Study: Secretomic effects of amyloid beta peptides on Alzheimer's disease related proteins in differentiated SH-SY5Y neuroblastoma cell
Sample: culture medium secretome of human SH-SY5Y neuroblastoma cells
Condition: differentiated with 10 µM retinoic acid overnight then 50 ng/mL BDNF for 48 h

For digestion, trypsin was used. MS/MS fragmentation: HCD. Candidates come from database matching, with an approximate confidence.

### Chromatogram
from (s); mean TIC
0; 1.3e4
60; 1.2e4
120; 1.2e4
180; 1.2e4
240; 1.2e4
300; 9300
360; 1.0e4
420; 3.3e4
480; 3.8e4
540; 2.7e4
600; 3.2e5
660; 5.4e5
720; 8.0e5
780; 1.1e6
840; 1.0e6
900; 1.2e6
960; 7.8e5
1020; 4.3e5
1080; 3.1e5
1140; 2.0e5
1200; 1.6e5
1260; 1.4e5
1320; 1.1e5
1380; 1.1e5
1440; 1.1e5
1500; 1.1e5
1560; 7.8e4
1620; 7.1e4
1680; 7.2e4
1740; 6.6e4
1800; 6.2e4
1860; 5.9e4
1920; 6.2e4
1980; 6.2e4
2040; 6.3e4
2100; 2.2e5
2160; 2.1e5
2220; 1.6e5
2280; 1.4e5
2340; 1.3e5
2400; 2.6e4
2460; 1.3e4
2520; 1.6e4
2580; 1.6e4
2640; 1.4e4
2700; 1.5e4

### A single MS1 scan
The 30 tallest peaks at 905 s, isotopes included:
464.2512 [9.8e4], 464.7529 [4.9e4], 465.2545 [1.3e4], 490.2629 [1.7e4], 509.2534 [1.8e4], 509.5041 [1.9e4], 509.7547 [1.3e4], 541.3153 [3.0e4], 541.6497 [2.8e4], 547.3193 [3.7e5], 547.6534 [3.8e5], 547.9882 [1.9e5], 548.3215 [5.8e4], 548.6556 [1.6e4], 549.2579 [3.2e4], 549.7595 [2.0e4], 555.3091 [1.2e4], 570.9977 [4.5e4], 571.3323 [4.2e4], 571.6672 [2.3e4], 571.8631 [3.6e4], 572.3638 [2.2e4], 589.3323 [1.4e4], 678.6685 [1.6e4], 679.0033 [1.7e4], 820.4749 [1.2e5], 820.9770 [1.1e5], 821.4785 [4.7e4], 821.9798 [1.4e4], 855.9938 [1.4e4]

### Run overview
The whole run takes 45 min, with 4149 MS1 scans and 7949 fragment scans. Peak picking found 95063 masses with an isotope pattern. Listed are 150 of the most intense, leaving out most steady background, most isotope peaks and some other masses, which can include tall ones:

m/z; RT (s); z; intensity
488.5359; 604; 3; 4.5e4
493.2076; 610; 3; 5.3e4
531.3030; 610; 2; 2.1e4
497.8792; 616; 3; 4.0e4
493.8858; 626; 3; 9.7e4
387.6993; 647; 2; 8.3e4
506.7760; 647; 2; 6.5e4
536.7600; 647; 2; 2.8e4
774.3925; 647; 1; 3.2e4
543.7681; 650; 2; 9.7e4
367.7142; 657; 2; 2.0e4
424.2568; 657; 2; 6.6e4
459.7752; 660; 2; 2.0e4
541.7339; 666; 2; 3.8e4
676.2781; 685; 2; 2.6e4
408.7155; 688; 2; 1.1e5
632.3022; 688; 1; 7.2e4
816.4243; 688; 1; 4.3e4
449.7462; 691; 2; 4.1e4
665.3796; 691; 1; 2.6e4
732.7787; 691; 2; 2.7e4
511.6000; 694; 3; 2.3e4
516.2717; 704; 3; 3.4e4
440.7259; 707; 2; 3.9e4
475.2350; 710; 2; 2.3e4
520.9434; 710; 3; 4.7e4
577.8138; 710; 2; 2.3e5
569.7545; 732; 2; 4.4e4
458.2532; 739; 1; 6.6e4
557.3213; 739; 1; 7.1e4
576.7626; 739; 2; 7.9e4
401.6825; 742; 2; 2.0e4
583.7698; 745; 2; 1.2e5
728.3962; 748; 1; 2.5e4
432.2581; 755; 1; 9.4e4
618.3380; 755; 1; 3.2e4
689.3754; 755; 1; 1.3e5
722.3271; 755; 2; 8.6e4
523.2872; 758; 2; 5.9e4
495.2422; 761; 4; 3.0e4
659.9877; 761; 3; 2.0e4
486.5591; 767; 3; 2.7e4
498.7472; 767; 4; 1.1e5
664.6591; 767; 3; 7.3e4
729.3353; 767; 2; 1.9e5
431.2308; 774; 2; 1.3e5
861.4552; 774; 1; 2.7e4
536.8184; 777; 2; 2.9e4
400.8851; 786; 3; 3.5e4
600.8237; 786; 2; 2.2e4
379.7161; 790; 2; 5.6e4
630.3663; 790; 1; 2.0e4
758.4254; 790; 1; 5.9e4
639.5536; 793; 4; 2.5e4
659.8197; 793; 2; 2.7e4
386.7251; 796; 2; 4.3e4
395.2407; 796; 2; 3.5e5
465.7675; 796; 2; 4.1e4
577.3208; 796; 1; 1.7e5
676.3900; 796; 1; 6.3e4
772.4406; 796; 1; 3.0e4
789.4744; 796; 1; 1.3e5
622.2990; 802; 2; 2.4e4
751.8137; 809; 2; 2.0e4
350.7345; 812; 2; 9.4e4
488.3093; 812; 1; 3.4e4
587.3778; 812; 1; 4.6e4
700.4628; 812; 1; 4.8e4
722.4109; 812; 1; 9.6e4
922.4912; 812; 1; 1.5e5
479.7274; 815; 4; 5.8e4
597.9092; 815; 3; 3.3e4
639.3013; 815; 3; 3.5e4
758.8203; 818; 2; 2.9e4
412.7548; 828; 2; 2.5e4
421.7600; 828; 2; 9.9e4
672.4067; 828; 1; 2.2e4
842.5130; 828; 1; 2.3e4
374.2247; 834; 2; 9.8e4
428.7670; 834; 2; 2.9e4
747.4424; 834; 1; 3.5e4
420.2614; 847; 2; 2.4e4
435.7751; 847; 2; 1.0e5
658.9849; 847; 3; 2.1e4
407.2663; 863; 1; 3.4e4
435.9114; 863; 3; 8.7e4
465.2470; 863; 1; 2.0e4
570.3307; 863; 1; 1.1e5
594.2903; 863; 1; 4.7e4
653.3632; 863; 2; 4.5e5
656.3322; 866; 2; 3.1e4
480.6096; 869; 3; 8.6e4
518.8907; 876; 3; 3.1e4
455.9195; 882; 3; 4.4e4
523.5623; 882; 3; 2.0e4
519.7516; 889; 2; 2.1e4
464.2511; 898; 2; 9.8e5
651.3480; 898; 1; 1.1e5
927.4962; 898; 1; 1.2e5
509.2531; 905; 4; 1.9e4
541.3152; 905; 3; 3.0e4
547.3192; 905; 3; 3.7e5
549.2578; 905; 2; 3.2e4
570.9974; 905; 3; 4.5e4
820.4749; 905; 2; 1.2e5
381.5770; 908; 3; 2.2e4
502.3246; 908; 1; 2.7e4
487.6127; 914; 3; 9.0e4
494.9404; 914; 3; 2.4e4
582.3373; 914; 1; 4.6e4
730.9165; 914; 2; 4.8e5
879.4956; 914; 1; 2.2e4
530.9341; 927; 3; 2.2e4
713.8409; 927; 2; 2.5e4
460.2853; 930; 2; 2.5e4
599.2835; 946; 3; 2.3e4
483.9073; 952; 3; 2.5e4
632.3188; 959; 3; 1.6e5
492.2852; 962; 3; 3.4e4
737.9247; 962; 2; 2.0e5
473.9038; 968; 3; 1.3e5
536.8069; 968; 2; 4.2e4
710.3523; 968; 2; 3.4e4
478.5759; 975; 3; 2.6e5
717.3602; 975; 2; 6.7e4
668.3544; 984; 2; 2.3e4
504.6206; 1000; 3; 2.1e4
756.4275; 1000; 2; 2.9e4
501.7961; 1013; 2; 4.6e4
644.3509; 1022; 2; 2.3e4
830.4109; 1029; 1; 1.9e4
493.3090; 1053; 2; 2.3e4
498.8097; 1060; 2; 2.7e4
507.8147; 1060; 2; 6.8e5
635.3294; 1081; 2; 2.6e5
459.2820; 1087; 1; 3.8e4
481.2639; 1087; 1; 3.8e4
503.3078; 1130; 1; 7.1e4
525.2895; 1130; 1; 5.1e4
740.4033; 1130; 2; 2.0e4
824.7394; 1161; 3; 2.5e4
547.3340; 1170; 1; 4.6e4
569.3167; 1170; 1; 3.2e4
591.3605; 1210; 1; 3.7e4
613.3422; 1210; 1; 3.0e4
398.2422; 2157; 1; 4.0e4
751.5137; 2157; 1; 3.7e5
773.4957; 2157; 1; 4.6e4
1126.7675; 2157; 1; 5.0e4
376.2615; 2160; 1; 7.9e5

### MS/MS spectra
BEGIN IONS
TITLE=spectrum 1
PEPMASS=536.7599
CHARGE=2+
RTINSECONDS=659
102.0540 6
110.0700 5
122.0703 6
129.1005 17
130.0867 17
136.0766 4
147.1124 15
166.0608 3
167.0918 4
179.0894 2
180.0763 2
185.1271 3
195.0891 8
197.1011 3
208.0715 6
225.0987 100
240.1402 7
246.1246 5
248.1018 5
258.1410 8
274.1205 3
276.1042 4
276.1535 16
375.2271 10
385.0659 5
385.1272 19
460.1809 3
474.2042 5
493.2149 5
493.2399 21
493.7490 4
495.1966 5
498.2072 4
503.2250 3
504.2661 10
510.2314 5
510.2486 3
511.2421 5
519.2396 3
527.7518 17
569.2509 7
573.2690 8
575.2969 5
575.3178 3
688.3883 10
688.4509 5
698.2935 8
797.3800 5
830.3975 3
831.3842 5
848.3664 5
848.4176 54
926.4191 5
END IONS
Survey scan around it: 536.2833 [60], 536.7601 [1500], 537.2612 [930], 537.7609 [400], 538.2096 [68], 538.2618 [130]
Candidate: SHC(cam)IAEVEK [0.99]
Matched peaks: b2 (225.0987) | y7 (848.4176) | y8^2 (493.2399) | b3 (385.1272) | y1-NH3 (130.0867) | y1-H2O (129.1005) | precursor-H2O^2 (527.7518) | y2 (276.1535) | y1 (147.1124) | y3 (375.2271) | y4 (504.2661) | y6 (688.3883) | b6 (698.2935) | y2-H2O (258.1410) | b5 (569.2509) | immonium E (102.0540) | immonium H (110.0700) | y5 (575.2969) | y7-NH3 (831.3842) | b8 (926.4191) | C(cam)I-CO internal (246.1246) | C(cam)IAE internal (474.2042) | b4 (498.2072) | IA internal (185.1271) | y7-H2O (830.3975) | a2 (197.1011) | C(cam)I internal (274.1205)

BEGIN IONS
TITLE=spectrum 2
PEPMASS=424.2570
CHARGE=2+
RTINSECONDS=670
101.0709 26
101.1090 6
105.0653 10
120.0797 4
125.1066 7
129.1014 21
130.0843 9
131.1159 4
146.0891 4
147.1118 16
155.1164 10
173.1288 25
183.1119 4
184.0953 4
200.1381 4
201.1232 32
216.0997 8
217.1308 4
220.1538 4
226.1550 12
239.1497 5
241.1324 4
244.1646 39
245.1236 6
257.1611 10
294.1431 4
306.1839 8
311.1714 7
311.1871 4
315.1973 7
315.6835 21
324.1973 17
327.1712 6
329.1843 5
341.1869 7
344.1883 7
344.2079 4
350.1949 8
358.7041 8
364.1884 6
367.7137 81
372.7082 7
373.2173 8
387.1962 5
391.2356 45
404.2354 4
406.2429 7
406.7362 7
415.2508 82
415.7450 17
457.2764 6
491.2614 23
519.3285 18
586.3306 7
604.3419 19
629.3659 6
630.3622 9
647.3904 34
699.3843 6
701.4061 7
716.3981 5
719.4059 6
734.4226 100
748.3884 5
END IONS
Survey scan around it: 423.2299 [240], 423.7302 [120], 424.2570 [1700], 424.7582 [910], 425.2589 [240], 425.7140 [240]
Candidate: LSQKFPK [0.99]
Matched peaks: y6 (734.4226) | precursor-H2O^2 (415.2508) | y6^2 (367.7137) | y3 (391.2356) | y2 (244.1646) | y5 (647.3904) | b2 (201.1232) | immonium Q (101.0709) | a2 (173.1288) | SQKF internal (491.2614) | y1-H2O (129.1014) | y5-NH3^2 (315.6835) | b5 (604.3419) | y4 (519.3285) | precursor-NH3^2 (415.7450) | y5^2 (324.1973) | y1 (147.1118) | y2-H2O (226.1550) | QK internal (257.1611) | y1-NH3 (130.0843) | y5-NH3 (630.3622) | SQ internal (216.0997) | y6-H2O^2 (358.7041) | b3-H2O (311.1714) | b5-H2O (586.3306) | b6 (701.4061) | b4 (457.2764) | b3 (329.1843) | y6-H2O (716.3981) | immonium F (120.0797) | b2-H2O (183.1119)

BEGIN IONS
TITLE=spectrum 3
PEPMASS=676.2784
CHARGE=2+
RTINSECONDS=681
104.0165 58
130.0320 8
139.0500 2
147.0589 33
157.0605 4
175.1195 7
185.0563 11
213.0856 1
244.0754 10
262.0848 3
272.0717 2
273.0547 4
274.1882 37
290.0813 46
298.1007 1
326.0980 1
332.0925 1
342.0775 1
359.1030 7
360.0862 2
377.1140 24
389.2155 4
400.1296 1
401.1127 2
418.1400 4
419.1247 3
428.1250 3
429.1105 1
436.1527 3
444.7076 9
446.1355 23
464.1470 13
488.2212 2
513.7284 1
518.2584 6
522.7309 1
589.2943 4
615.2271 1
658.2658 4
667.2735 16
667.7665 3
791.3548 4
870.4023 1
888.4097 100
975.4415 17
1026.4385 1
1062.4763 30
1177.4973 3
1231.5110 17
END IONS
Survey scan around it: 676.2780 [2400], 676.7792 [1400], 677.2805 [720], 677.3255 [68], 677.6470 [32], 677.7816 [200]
Candidate: C(pam)DSSPDSAEDVR [0.90]
Matched peaks: y8 (888.4097) | b2 (290.0813) | y2 (274.1882) | a1 (147.0589) | y10 (1062.4763) | b3 (377.1140) | b4-H2O (446.1355) | y9 (975.4415) | precursor-H2O^2 (667.2735) | b4 (464.1470) | y8^2 (444.7076) | y1 (175.1195) | b3-H2O (359.1030) | y4 (518.2584) | y3 (389.2155) | y7 (791.3548) | y5 (589.2943) | a2 (262.0848) | a4 (436.1527) | precursor-NH3^2 (667.7665) | y11 (1177.4973) | y9^2 (488.2212) | b2-H2O (272.0717) | PDSAED internal (615.2271) | y10-H2O^2 (522.7309) | PD internal (213.0856) | y8-H2O (870.4023)

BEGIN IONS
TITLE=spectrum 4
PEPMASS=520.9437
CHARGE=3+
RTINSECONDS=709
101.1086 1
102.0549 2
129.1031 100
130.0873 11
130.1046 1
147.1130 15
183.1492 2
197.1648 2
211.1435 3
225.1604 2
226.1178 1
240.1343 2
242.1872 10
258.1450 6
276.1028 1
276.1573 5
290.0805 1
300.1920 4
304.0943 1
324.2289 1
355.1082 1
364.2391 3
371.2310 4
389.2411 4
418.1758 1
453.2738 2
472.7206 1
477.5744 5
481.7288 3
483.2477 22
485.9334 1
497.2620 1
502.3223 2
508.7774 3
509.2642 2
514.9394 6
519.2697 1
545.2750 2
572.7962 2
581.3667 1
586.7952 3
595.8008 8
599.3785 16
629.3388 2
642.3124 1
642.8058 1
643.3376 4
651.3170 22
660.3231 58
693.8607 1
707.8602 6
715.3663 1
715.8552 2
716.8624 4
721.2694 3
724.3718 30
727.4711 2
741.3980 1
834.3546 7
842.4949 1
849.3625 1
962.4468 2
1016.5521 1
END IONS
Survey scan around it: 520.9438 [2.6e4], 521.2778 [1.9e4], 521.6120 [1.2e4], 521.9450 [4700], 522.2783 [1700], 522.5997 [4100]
Candidate: LKEC(pam)C(cam)EKPLLEK [0.90]
Matched peaks: y1-H2O (129.1031) | y10^2 (660.3231) | y11^2 (724.3718) | y10-H2O^2 (651.3170) | y11^3 (483.2477) | y5 (599.3785) | y1 (147.1130) | y1-NH3 (130.0873) | b2 (242.1872) | y9^2 (595.8008) | b6 (834.3546) | b11^2 (707.8602) | y2-H2O (258.1450) | precursor-H2O^3 (514.9394) | y2 (276.1573) | b3 (371.2310) | y3 (389.2411) | b10^2 (643.3376) | y5^2 (300.1920) | PL internal (211.1435) | b9^2 (586.7952) | b7^2 (481.7288) | y8^2 (508.7774) | y6^2 (364.2391) | PL-CO internal (183.1492) | y4 (502.3223) | b7 (962.4468) | y6 (727.4711) | b2-NH3 (225.1604) | y11-NH3^2 (715.8552) | immonium E (102.0549) | PLLE internal (453.2738) | b4 (545.2750) | immonium K (101.1086) | y1-H2O+i (130.1046) | C(cam)E internal (290.0805) | y11-H2O^2 (715.3663) | b7-H2O^2 (472.7206) | y8 (1016.5521) | y5-H2O (581.3667) | PLL internal (324.2289) | C(cam)EK internal (418.1758)

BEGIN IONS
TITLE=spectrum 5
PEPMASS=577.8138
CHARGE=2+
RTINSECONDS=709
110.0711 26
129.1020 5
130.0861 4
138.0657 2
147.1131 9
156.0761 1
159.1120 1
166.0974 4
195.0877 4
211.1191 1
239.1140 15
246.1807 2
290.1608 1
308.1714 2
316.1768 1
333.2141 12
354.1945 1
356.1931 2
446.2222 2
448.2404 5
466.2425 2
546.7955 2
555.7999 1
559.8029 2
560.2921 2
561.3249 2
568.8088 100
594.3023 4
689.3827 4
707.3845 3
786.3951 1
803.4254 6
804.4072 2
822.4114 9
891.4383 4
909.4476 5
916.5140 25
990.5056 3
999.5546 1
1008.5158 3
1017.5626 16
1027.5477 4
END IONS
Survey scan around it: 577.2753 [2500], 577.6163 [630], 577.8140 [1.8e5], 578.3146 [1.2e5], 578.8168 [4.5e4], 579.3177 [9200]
Candidate: HTLNQIDSVK [0.99]
Matched peaks: precursor-H2O^2 (568.8088) | immonium H (110.0711) | y8 (916.5140) | y9 (1017.5626) | b2 (239.1140) | y3 (333.2141) | y1 (147.1131) | b7 (822.4114) | y7 (803.4254) | y4 (448.2404) | b8 (909.4476) | y1-H2O (129.1020) | b5 (594.3023) | b8-H2O (891.4383) | y1-NH3 (130.0861) | y6 (689.3827) | b9-H2O (990.5056) | b6 (707.3845) | b9 (1008.5158) | b7-H2O (804.4072) | b4 (466.2425) | y5 (561.3249) | y2 (246.1807) | b8-H2O^2 (446.2222) | LNQ internal (356.1931) | a2 (211.1191) | y9-H2O (999.5546) | b6^2 (354.1945) | y7-NH3 (786.3951)

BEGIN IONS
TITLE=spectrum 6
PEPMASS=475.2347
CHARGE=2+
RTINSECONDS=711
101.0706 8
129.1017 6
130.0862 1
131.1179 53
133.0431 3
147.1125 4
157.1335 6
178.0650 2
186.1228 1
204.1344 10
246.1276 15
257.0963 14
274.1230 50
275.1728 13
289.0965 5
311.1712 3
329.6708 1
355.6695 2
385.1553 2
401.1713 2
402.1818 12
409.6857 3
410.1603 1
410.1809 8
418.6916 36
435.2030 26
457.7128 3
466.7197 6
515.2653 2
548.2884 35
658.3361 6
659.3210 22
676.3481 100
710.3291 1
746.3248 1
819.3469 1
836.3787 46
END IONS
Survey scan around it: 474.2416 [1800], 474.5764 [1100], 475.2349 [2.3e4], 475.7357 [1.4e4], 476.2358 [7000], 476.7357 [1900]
Candidate: LC(cam)QLC(cam)AGK [0.99]
Matched peaks: y6 (676.3481) | b2 (274.1230) | y7 (836.3787) | y7^2 (418.6916) | y5 (548.2884) | y4 (435.2030) | y6-NH3 (659.3210) | a2 (246.1276) | y3 (275.1728) | b3 (402.1818) | y2 (204.1344) | y7-NH3^2 (410.1809) | immonium Q (101.0706) | precursor-NH3^2 (466.7197) | y1-H2O (129.1017) | C(cam)Q internal (289.0965) | y1 (147.1125) | immonium C(cam) (133.0431) | b4 (515.2653) | b3-NH3 (385.1553) | y7-NH3 (819.3469) | y1-NH3 (130.0862) | y2-H2O (186.1228)

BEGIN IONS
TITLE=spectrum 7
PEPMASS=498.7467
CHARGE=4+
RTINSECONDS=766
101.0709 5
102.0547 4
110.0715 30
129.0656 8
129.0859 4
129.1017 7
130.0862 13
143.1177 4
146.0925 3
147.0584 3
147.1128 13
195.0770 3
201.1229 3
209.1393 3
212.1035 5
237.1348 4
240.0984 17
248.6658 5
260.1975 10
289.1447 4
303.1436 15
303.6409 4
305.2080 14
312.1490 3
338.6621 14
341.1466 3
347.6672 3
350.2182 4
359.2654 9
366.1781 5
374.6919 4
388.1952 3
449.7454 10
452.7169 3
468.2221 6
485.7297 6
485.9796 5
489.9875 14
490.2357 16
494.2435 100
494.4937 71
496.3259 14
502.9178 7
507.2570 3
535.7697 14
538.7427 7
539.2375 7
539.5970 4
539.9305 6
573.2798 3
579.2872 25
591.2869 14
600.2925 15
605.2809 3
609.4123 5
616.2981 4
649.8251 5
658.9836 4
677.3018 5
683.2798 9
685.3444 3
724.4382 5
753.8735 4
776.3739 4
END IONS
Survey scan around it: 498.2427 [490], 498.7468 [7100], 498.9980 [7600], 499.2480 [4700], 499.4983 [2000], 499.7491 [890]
Candidate: QQTQHAVEGDC(pam)DIHVLK [0.90]
Matched peaks: precursor-H2O^4 (494.2435) | precursor-NH3^4 (494.4937) | immonium H (110.0715) | y15^3 (579.2872) | b2-NH3 (240.0984) | b9^2 (490.2357) | y10^2 (600.2925) | b5-H2O^2 (303.1436) | b6-H2O^2 (338.6621) | y5^2 (305.2080) | y4 (496.3259) | y10-H2O^2 (591.2869) | y9^2 (535.7697) | y1 (147.1128) | y1-NH3 (130.0862) | y2 (260.1975) | y7^2 (449.7454) | y3 (359.2654) | b12-H2O^2 (683.2798) | y1-H2O (129.1017) | b10-NH3^2 (539.2375) | b10-H2O^2 (538.7427) | y13^3 (502.9178) | b4-H2O (468.2221) | y11^2 (649.8251) | DIH internal (366.1781) | y6 (724.4382) | y4^2 (248.6658) | b6-NH3 (677.3018) | a1 (101.0709) | y5 (609.4123) | HV internal (237.1348) | y13^2 (753.8735) | IHV internal (350.2182) | immonium E (102.0547) | b7-NH3 (776.3739) | b3-NH3 (341.1466) | b7-H2O^2 (388.1952) | b5-H2O (605.2809) | b8-H2O^2 (452.7169) | y12^2 (685.3444) | b5^2 (312.1490) | b6^2 (347.6672) | y8^2 (507.2570) | HV-CO internal (209.1393)

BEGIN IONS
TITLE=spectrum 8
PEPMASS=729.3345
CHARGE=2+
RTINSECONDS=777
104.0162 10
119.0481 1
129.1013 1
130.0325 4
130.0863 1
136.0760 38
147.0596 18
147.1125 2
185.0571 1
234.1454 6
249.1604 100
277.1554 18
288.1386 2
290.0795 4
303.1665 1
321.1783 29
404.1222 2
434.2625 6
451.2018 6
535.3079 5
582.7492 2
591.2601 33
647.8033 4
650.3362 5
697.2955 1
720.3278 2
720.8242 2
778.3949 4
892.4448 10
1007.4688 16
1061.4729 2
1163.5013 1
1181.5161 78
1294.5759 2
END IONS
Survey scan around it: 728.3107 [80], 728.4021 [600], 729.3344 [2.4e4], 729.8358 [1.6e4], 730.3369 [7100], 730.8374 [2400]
Candidate: YIC(pam)DNQDTISSK [0.90]
Matched peaks: a2 (249.1604) | y10 (1181.5161) | immonium Y (136.0760) | y10^2 (591.2601) | y3 (321.1783) | b2 (277.1554) | y9 (1007.4688) | y8 (892.4448) | b3 (451.2018) | y2 (234.1454) | y4 (434.2625) | y5 (535.3079) | y6 (650.3362) | y11^2 (647.8033) | y7 (778.3949) | C(pam)D internal (290.0795) | C(pam)DN internal (404.1222) | IC(pam) internal (288.1386) | precursor-NH3^2 (720.8242) | y10-NH3^2 (582.7492) | precursor-H2O^2 (720.3278) | y1 (147.1125) | y10-H2O (1163.5013) | y1-NH3 (130.0863) | y3-H2O (303.1665) | y1-H2O (129.1013)

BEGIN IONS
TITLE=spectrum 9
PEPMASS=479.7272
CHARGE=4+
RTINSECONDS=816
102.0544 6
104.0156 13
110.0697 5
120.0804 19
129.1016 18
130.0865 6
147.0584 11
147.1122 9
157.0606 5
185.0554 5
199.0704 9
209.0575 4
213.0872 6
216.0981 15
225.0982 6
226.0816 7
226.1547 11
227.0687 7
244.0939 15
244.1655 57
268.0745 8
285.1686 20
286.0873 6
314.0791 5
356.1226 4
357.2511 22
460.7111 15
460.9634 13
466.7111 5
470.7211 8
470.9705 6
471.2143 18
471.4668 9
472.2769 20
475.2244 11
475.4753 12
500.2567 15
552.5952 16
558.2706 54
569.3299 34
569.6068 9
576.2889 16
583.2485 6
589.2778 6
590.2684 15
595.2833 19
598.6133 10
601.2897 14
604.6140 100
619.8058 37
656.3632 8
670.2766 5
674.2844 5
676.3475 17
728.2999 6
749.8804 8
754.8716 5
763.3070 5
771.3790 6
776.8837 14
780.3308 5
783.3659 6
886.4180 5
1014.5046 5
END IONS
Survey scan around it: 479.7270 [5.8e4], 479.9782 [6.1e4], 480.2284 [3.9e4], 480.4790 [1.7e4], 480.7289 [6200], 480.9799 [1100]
Candidate: NEC(pam)FLSHKDDSPDLPK [0.90]
Matched peaks: y2 (244.1655) | y14^3 (558.2706) | y11^2 (619.8058) | y5 (569.3299) | y3 (357.2511) | y4 (472.2769) | y5^2 (285.1686) | immonium F (120.0804) | y1-H2O (129.1016) | y12^2 (676.3475) | y10^2 (576.2889) | b2 (244.0939) | y13^3 (500.2567) | a2 (216.0981) | y15^3 (601.2897) | precursor-NH3^4 (475.4753) | y2-H2O (226.1547) | precursor-H2O^4 (475.2244) | y1 (147.1122) | y6 (656.3632) | y13^2 (749.8804) | b2-NH3 (227.0687) | b2-H2O (226.0816) | immonium E (102.0544) | PD internal (213.0872) | SH internal (225.0982) | y1-NH3 (130.0865) | b11^2 (674.2844) | b13^2 (780.3308) | y8 (886.4180) | immonium H (110.0697) | y9 (1014.5046)

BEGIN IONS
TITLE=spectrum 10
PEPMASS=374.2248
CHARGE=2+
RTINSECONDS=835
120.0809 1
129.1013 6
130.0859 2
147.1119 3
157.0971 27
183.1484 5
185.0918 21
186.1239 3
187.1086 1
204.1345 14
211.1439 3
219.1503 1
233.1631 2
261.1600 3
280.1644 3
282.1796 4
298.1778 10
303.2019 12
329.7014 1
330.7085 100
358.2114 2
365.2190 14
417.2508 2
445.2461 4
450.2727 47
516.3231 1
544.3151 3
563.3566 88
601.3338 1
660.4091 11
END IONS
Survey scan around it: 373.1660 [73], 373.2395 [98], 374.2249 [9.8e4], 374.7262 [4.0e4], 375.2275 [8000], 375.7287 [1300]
Candidate: SPLFVGK [0.99]
Matched peaks: y6^2 (330.7085) | y5 (563.3566) | y4 (450.2727) | a2 (157.0971) | b2 (185.0918) | precursor-H2O^2 (365.2190) | y2 (204.1345) | y3 (303.2019) | y6 (660.4091) | b3 (298.1778) | y1-H2O (129.1013) | PL-CO internal (183.1484) | b4 (445.2461) | y5^2 (282.1796) | y1 (147.1119) | b5 (544.3151) | b3-H2O (280.1644) | LF internal (261.1600) | y2-H2O (186.1239) | PL internal (211.1439) | PLF internal (358.2114) | a4 (417.2508) | LF-CO internal (233.1631) | y1-NH3 (130.0859) | immonium F (120.0809) | y2-NH3 (187.1086) | b6 (601.3338)

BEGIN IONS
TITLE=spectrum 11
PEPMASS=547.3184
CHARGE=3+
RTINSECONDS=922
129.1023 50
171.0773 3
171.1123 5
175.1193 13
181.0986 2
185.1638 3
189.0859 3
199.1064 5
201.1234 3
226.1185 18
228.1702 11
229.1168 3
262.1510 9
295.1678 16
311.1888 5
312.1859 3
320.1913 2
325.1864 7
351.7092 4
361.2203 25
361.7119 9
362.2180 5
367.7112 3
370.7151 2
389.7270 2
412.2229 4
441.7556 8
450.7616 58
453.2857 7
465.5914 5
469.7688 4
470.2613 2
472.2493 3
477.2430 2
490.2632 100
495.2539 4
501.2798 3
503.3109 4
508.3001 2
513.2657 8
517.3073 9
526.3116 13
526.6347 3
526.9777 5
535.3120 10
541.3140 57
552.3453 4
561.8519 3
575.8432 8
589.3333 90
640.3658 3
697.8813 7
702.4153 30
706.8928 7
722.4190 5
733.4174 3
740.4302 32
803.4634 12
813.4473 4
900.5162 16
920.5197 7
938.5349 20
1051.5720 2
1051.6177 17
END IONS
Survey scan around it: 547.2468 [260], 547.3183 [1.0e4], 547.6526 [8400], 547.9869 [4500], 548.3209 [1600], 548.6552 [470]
Candidate: KVPQVSTPTLVEVSR [0.99]
Matched peaks: y4 (490.2632) | y5 (589.3333) | y8^2 (450.7616) | precursor-H2O^3 (541.3140) | b7 (740.4302) | y6 (702.4153) | y3 (361.2203) | b9 (938.5349) | PQ internal (226.1185) | b10 (1051.6177) | y8 (900.5162) | y5^2 (295.1678) | y1 (175.1193) | b10^2 (526.3116) | y7 (803.4634) | b2 (228.1702) | b7-H2O^2 (361.7119) | b10-H2O^2 (517.3073) | y2 (262.1510) | y8-H2O^2 (441.7556) | PQVST internal (513.2657) | b11^2 (575.8432) | y13^2 (706.8928) | b9-H2O (920.5197) | VPQ internal (325.1864) | y13-H2O^2 (697.8813) | b4 (453.2857) | TP internal (199.1064) | b6-H2O^2 (311.1888) | b7-H2O (722.4190) | TP-CO internal (171.1123) | b5 (552.3453) | y6^2 (351.7092) | PQVS internal (412.2229) | b9^2 (469.7688) | VE internal (229.1168) | b14^2 (733.4174) | y4-H2O (472.2493) | VE-CO internal (201.1234) | y9^2 (501.2798) | ST internal (189.0859) | ST-H2O internal (171.0773) | b12^2 (640.3658) | TP-H2O internal (181.0986) | b7^2 (370.7151) | b6^2 (320.1913)

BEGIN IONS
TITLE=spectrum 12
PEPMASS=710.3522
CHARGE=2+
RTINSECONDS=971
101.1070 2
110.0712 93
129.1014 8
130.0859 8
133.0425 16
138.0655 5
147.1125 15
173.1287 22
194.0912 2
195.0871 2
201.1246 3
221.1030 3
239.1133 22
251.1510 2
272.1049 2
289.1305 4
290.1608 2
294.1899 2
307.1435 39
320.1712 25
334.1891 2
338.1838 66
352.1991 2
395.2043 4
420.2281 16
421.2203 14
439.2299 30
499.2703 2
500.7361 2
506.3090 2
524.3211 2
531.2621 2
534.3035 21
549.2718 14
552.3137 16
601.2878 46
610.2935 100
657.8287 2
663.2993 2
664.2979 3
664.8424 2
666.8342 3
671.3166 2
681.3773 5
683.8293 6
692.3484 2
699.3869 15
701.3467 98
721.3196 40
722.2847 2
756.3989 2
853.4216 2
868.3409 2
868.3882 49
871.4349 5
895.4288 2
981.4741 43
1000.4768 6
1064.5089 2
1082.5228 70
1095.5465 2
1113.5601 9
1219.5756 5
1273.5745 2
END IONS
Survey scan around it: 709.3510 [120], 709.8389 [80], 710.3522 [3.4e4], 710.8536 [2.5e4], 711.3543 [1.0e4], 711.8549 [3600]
Candidate: SLHTLFGDELC(cam)K [0.99]
Matched peaks: y10^2 (610.2935) | precursor-H2O^2 (701.3467) | immonium H (110.0712) | y9 (1082.5228) | b3 (338.1838) | y7 (868.3882) | y10-H2O^2 (601.2878) | y8 (981.4741) | y6 (721.3196) | y2 (307.1435) | b4 (439.2299) | b3-H2O (320.1712) | HT internal (239.1133) | a2 (173.1287) | b5-H2O (534.3035) | immonium C(cam) (133.0425) | b5 (552.3137) | y3 (420.2281) | y1 (147.1125) | b6 (699.3869) | y4 (549.2718) | b4-H2O (421.2203) | b10 (1113.5601) | y1-NH3 (130.0859) | y1-H2O (129.1014) | b9 (1000.4768) | b8 (871.4349) | y10 (1219.5756) | b6-H2O (681.3773) | HT-H2O internal (221.1030) | b2 (201.1246) | y5 (664.2979) | y11^2 (666.8342) | LH internal (251.1510) | a5 (524.3211) | LHT internal (352.1991) | y4-H2O (531.2621) | b7 (756.3989) | b10-H2O (1095.5465) | HTLF internal (499.2703) | y11-H2O^2 (657.8287) | LHT-H2O internal (334.1891) | b8-H2O (853.4216) | b11 (1273.5745) | immonium K (101.1070) | y9-H2O (1064.5089) | b9^2 (500.7361)

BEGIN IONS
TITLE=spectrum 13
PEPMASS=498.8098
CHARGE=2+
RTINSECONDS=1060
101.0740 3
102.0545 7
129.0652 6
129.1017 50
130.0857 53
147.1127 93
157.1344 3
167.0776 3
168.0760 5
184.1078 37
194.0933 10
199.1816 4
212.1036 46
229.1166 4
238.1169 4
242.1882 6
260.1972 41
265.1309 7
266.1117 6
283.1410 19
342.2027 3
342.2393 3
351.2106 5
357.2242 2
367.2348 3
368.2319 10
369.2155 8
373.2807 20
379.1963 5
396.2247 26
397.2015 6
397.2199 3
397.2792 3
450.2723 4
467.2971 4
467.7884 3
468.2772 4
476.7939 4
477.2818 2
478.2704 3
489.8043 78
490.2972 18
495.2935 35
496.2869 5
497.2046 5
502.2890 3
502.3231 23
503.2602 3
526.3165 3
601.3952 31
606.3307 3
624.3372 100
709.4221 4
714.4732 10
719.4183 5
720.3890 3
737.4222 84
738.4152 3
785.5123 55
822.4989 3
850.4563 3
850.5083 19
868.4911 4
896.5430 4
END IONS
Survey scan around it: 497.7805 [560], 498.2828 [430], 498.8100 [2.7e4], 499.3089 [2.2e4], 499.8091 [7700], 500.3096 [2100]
Candidate: QT(-h2o)ALVELLK [0.90]
Matched peaks: b6 (624.3372) | y1 (147.1127) | b7 (737.4222) | precursor-H2O^2 (489.8043) | y7 (785.5123) | y1-NH3 (130.0857) | y1-H2O (129.1017) | b2 (212.1036) | y2 (260.1972) | a2 (184.1078) | b5 (495.2935) | y5 (601.3952) | b4 (396.2247) | y4 (502.3231) | y3 (373.2807) | b3 (283.1410) | b8 (850.5083) | precursor-NH3^2 (490.2972) | b2-H2O (194.0933) | y6 (714.4732) | a4 (368.2319) | b3-H2O (265.1309) | immonium E (102.0545) | b3-NH3 (266.1117) | y2-H2O (242.1882) | b7-H2O (719.4183) | b4-NH3 (379.1963) | VE internal (229.1166) | a7 (709.4221) | a5 (467.2971) | LVE internal (342.2027) | T(-h2o)ALV internal (367.2348) | b7-NH3 (720.3890) | b5-NH3 (478.2704) | b6-H2O (606.3307) | b5-H2O (477.2818)

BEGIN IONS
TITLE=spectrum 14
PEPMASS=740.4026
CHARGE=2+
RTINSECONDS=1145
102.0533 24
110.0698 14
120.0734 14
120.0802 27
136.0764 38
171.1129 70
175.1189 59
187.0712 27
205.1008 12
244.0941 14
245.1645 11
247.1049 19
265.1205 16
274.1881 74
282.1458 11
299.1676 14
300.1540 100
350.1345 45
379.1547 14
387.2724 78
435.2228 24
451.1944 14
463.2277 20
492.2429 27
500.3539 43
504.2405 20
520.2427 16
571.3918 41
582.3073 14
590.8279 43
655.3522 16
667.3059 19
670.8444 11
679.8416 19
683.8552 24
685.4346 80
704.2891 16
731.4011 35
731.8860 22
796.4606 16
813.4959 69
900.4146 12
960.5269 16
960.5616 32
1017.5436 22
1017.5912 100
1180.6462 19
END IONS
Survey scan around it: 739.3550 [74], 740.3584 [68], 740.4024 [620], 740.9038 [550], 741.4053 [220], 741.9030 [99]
Candidate: LGEYGFQNALIVR [0.99]
Matched peaks: b3 (300.1540) | y9 (1017.5912) | y6 (685.4346) | y3 (387.2724) | y2 (274.1881) | b2 (171.1129) | y7 (813.4959) | y1 (175.1189) | GEY internal (350.1345) | y4 (500.3539) | y10^2 (590.8279) | y5 (571.3918) | immonium Y (136.0764) | precursor-H2O^2 (731.4011) | y8 (960.5616) | immonium F (120.0802) | GE internal (187.0712) | a5 (492.2429) | y12^2 (683.8552) | precursor-NH3^2 (731.8860) | b6 (667.3059) | y10 (1180.6462) | b5 (520.2427) | y11^2 (655.3522) | y7-NH3 (796.4606) | y10-NH3^2 (582.3073) | b3-H2O (282.1458)

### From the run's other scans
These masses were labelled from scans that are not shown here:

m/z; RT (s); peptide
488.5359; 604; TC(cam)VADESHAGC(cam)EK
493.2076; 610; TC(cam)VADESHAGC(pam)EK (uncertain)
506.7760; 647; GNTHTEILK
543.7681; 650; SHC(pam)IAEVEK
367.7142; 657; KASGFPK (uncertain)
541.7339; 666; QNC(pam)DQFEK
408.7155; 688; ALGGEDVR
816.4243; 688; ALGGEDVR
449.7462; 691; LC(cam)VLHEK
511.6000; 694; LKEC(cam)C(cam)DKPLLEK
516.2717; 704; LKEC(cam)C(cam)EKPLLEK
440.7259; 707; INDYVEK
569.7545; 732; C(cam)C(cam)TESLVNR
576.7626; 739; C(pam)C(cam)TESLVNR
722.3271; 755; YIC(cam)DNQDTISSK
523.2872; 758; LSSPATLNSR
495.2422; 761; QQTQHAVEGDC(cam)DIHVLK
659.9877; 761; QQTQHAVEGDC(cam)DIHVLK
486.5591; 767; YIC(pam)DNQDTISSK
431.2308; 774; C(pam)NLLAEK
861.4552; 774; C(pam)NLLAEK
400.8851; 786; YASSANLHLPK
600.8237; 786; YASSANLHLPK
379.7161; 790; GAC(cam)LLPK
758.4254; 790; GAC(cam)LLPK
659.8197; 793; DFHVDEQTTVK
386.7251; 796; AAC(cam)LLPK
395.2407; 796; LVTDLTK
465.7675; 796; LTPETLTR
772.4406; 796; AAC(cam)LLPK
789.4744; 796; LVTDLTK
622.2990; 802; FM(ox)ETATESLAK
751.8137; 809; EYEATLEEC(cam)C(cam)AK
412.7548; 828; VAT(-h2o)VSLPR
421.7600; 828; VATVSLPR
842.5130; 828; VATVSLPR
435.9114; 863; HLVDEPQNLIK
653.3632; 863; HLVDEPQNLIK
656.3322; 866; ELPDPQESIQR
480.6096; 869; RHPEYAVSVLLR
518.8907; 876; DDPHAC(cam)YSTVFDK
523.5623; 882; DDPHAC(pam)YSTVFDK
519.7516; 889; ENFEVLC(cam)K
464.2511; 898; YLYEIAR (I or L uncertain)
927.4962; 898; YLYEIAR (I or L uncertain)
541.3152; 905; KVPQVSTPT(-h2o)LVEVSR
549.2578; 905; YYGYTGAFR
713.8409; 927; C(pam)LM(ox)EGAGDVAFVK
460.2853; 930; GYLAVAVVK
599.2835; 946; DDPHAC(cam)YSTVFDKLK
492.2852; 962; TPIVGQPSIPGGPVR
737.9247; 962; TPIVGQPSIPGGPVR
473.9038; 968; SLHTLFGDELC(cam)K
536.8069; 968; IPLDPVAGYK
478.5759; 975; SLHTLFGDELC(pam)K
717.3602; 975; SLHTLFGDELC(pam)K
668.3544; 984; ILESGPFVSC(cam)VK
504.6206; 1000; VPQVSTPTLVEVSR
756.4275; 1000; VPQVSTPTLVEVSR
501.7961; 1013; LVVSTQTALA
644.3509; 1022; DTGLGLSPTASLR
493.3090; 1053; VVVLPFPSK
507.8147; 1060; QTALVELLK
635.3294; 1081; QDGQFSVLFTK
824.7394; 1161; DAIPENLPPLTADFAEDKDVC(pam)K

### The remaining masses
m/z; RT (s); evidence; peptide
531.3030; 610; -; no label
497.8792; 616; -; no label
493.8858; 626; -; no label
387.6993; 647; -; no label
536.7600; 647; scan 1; SHC(cam)IAEVEK
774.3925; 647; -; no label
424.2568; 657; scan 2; LSQKFPK
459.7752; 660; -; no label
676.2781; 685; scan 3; C(pam)DSSPDSAEDVR
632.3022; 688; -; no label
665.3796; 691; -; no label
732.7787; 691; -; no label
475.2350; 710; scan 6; LC(cam)QLC(cam)AGK
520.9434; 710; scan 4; LKEC(pam)C(cam)EKPLLEK
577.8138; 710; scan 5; HTLNQIDSVK
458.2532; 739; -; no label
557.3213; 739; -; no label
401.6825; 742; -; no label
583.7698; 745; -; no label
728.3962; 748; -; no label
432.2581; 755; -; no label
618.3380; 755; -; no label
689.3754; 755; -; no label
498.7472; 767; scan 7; QQTQHAVEGDC(pam)DIHVLK
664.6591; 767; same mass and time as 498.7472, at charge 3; QQTQHAVEGDC(pam)DIHVLK
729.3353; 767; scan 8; YIC(pam)DNQDTISSK
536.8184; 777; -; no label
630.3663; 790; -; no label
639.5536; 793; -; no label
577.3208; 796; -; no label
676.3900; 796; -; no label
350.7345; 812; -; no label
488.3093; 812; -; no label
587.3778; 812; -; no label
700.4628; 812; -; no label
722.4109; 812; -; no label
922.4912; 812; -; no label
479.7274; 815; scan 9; NEC(pam)FLSHKDDSPDLPK
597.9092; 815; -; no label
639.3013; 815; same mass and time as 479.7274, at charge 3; NEC(pam)FLSHKDDSPDLPK
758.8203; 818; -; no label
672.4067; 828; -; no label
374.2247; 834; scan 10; SPLFVGK
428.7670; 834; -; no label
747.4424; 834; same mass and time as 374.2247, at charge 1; SPLFVGK
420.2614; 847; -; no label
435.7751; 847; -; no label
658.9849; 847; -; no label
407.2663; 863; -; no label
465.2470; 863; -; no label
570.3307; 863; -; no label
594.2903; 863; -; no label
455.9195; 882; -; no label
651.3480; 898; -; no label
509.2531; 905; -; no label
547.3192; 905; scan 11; KVPQVSTPTLVEVSR
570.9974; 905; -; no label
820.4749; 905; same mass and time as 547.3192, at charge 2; KVPQVSTPTLVEVSR
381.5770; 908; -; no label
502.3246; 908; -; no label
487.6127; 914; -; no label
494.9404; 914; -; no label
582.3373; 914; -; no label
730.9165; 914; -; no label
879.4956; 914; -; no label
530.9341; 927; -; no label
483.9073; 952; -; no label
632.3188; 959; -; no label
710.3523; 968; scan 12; SLHTLFGDELC(cam)K
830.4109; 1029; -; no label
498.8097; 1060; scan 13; QT(-h2o)ALVELLK
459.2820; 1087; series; likely a PEG-type polymer or detergent, in a series 44.026 Da apart in neutral mass
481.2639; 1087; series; likely a PEG-type polymer or detergent, in a series 44.026 Da apart in neutral mass
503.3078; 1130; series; likely a PEG-type polymer or detergent, in a series 44.026 Da apart in neutral mass
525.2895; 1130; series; likely a PEG-type polymer or detergent, in a series 44.026 Da apart in neutral mass
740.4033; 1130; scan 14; LGEYGFQNALIVR
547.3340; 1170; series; likely a PEG-type polymer or detergent, in a series 44.026 Da apart in neutral mass
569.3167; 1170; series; likely a PEG-type polymer or detergent, in a series 44.026 Da apart in neutral mass
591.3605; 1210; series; likely a PEG-type polymer or detergent, in a series 44.026 Da apart in neutral mass
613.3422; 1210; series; likely a PEG-type polymer or detergent, in a series 44.026 Da apart in neutral mass
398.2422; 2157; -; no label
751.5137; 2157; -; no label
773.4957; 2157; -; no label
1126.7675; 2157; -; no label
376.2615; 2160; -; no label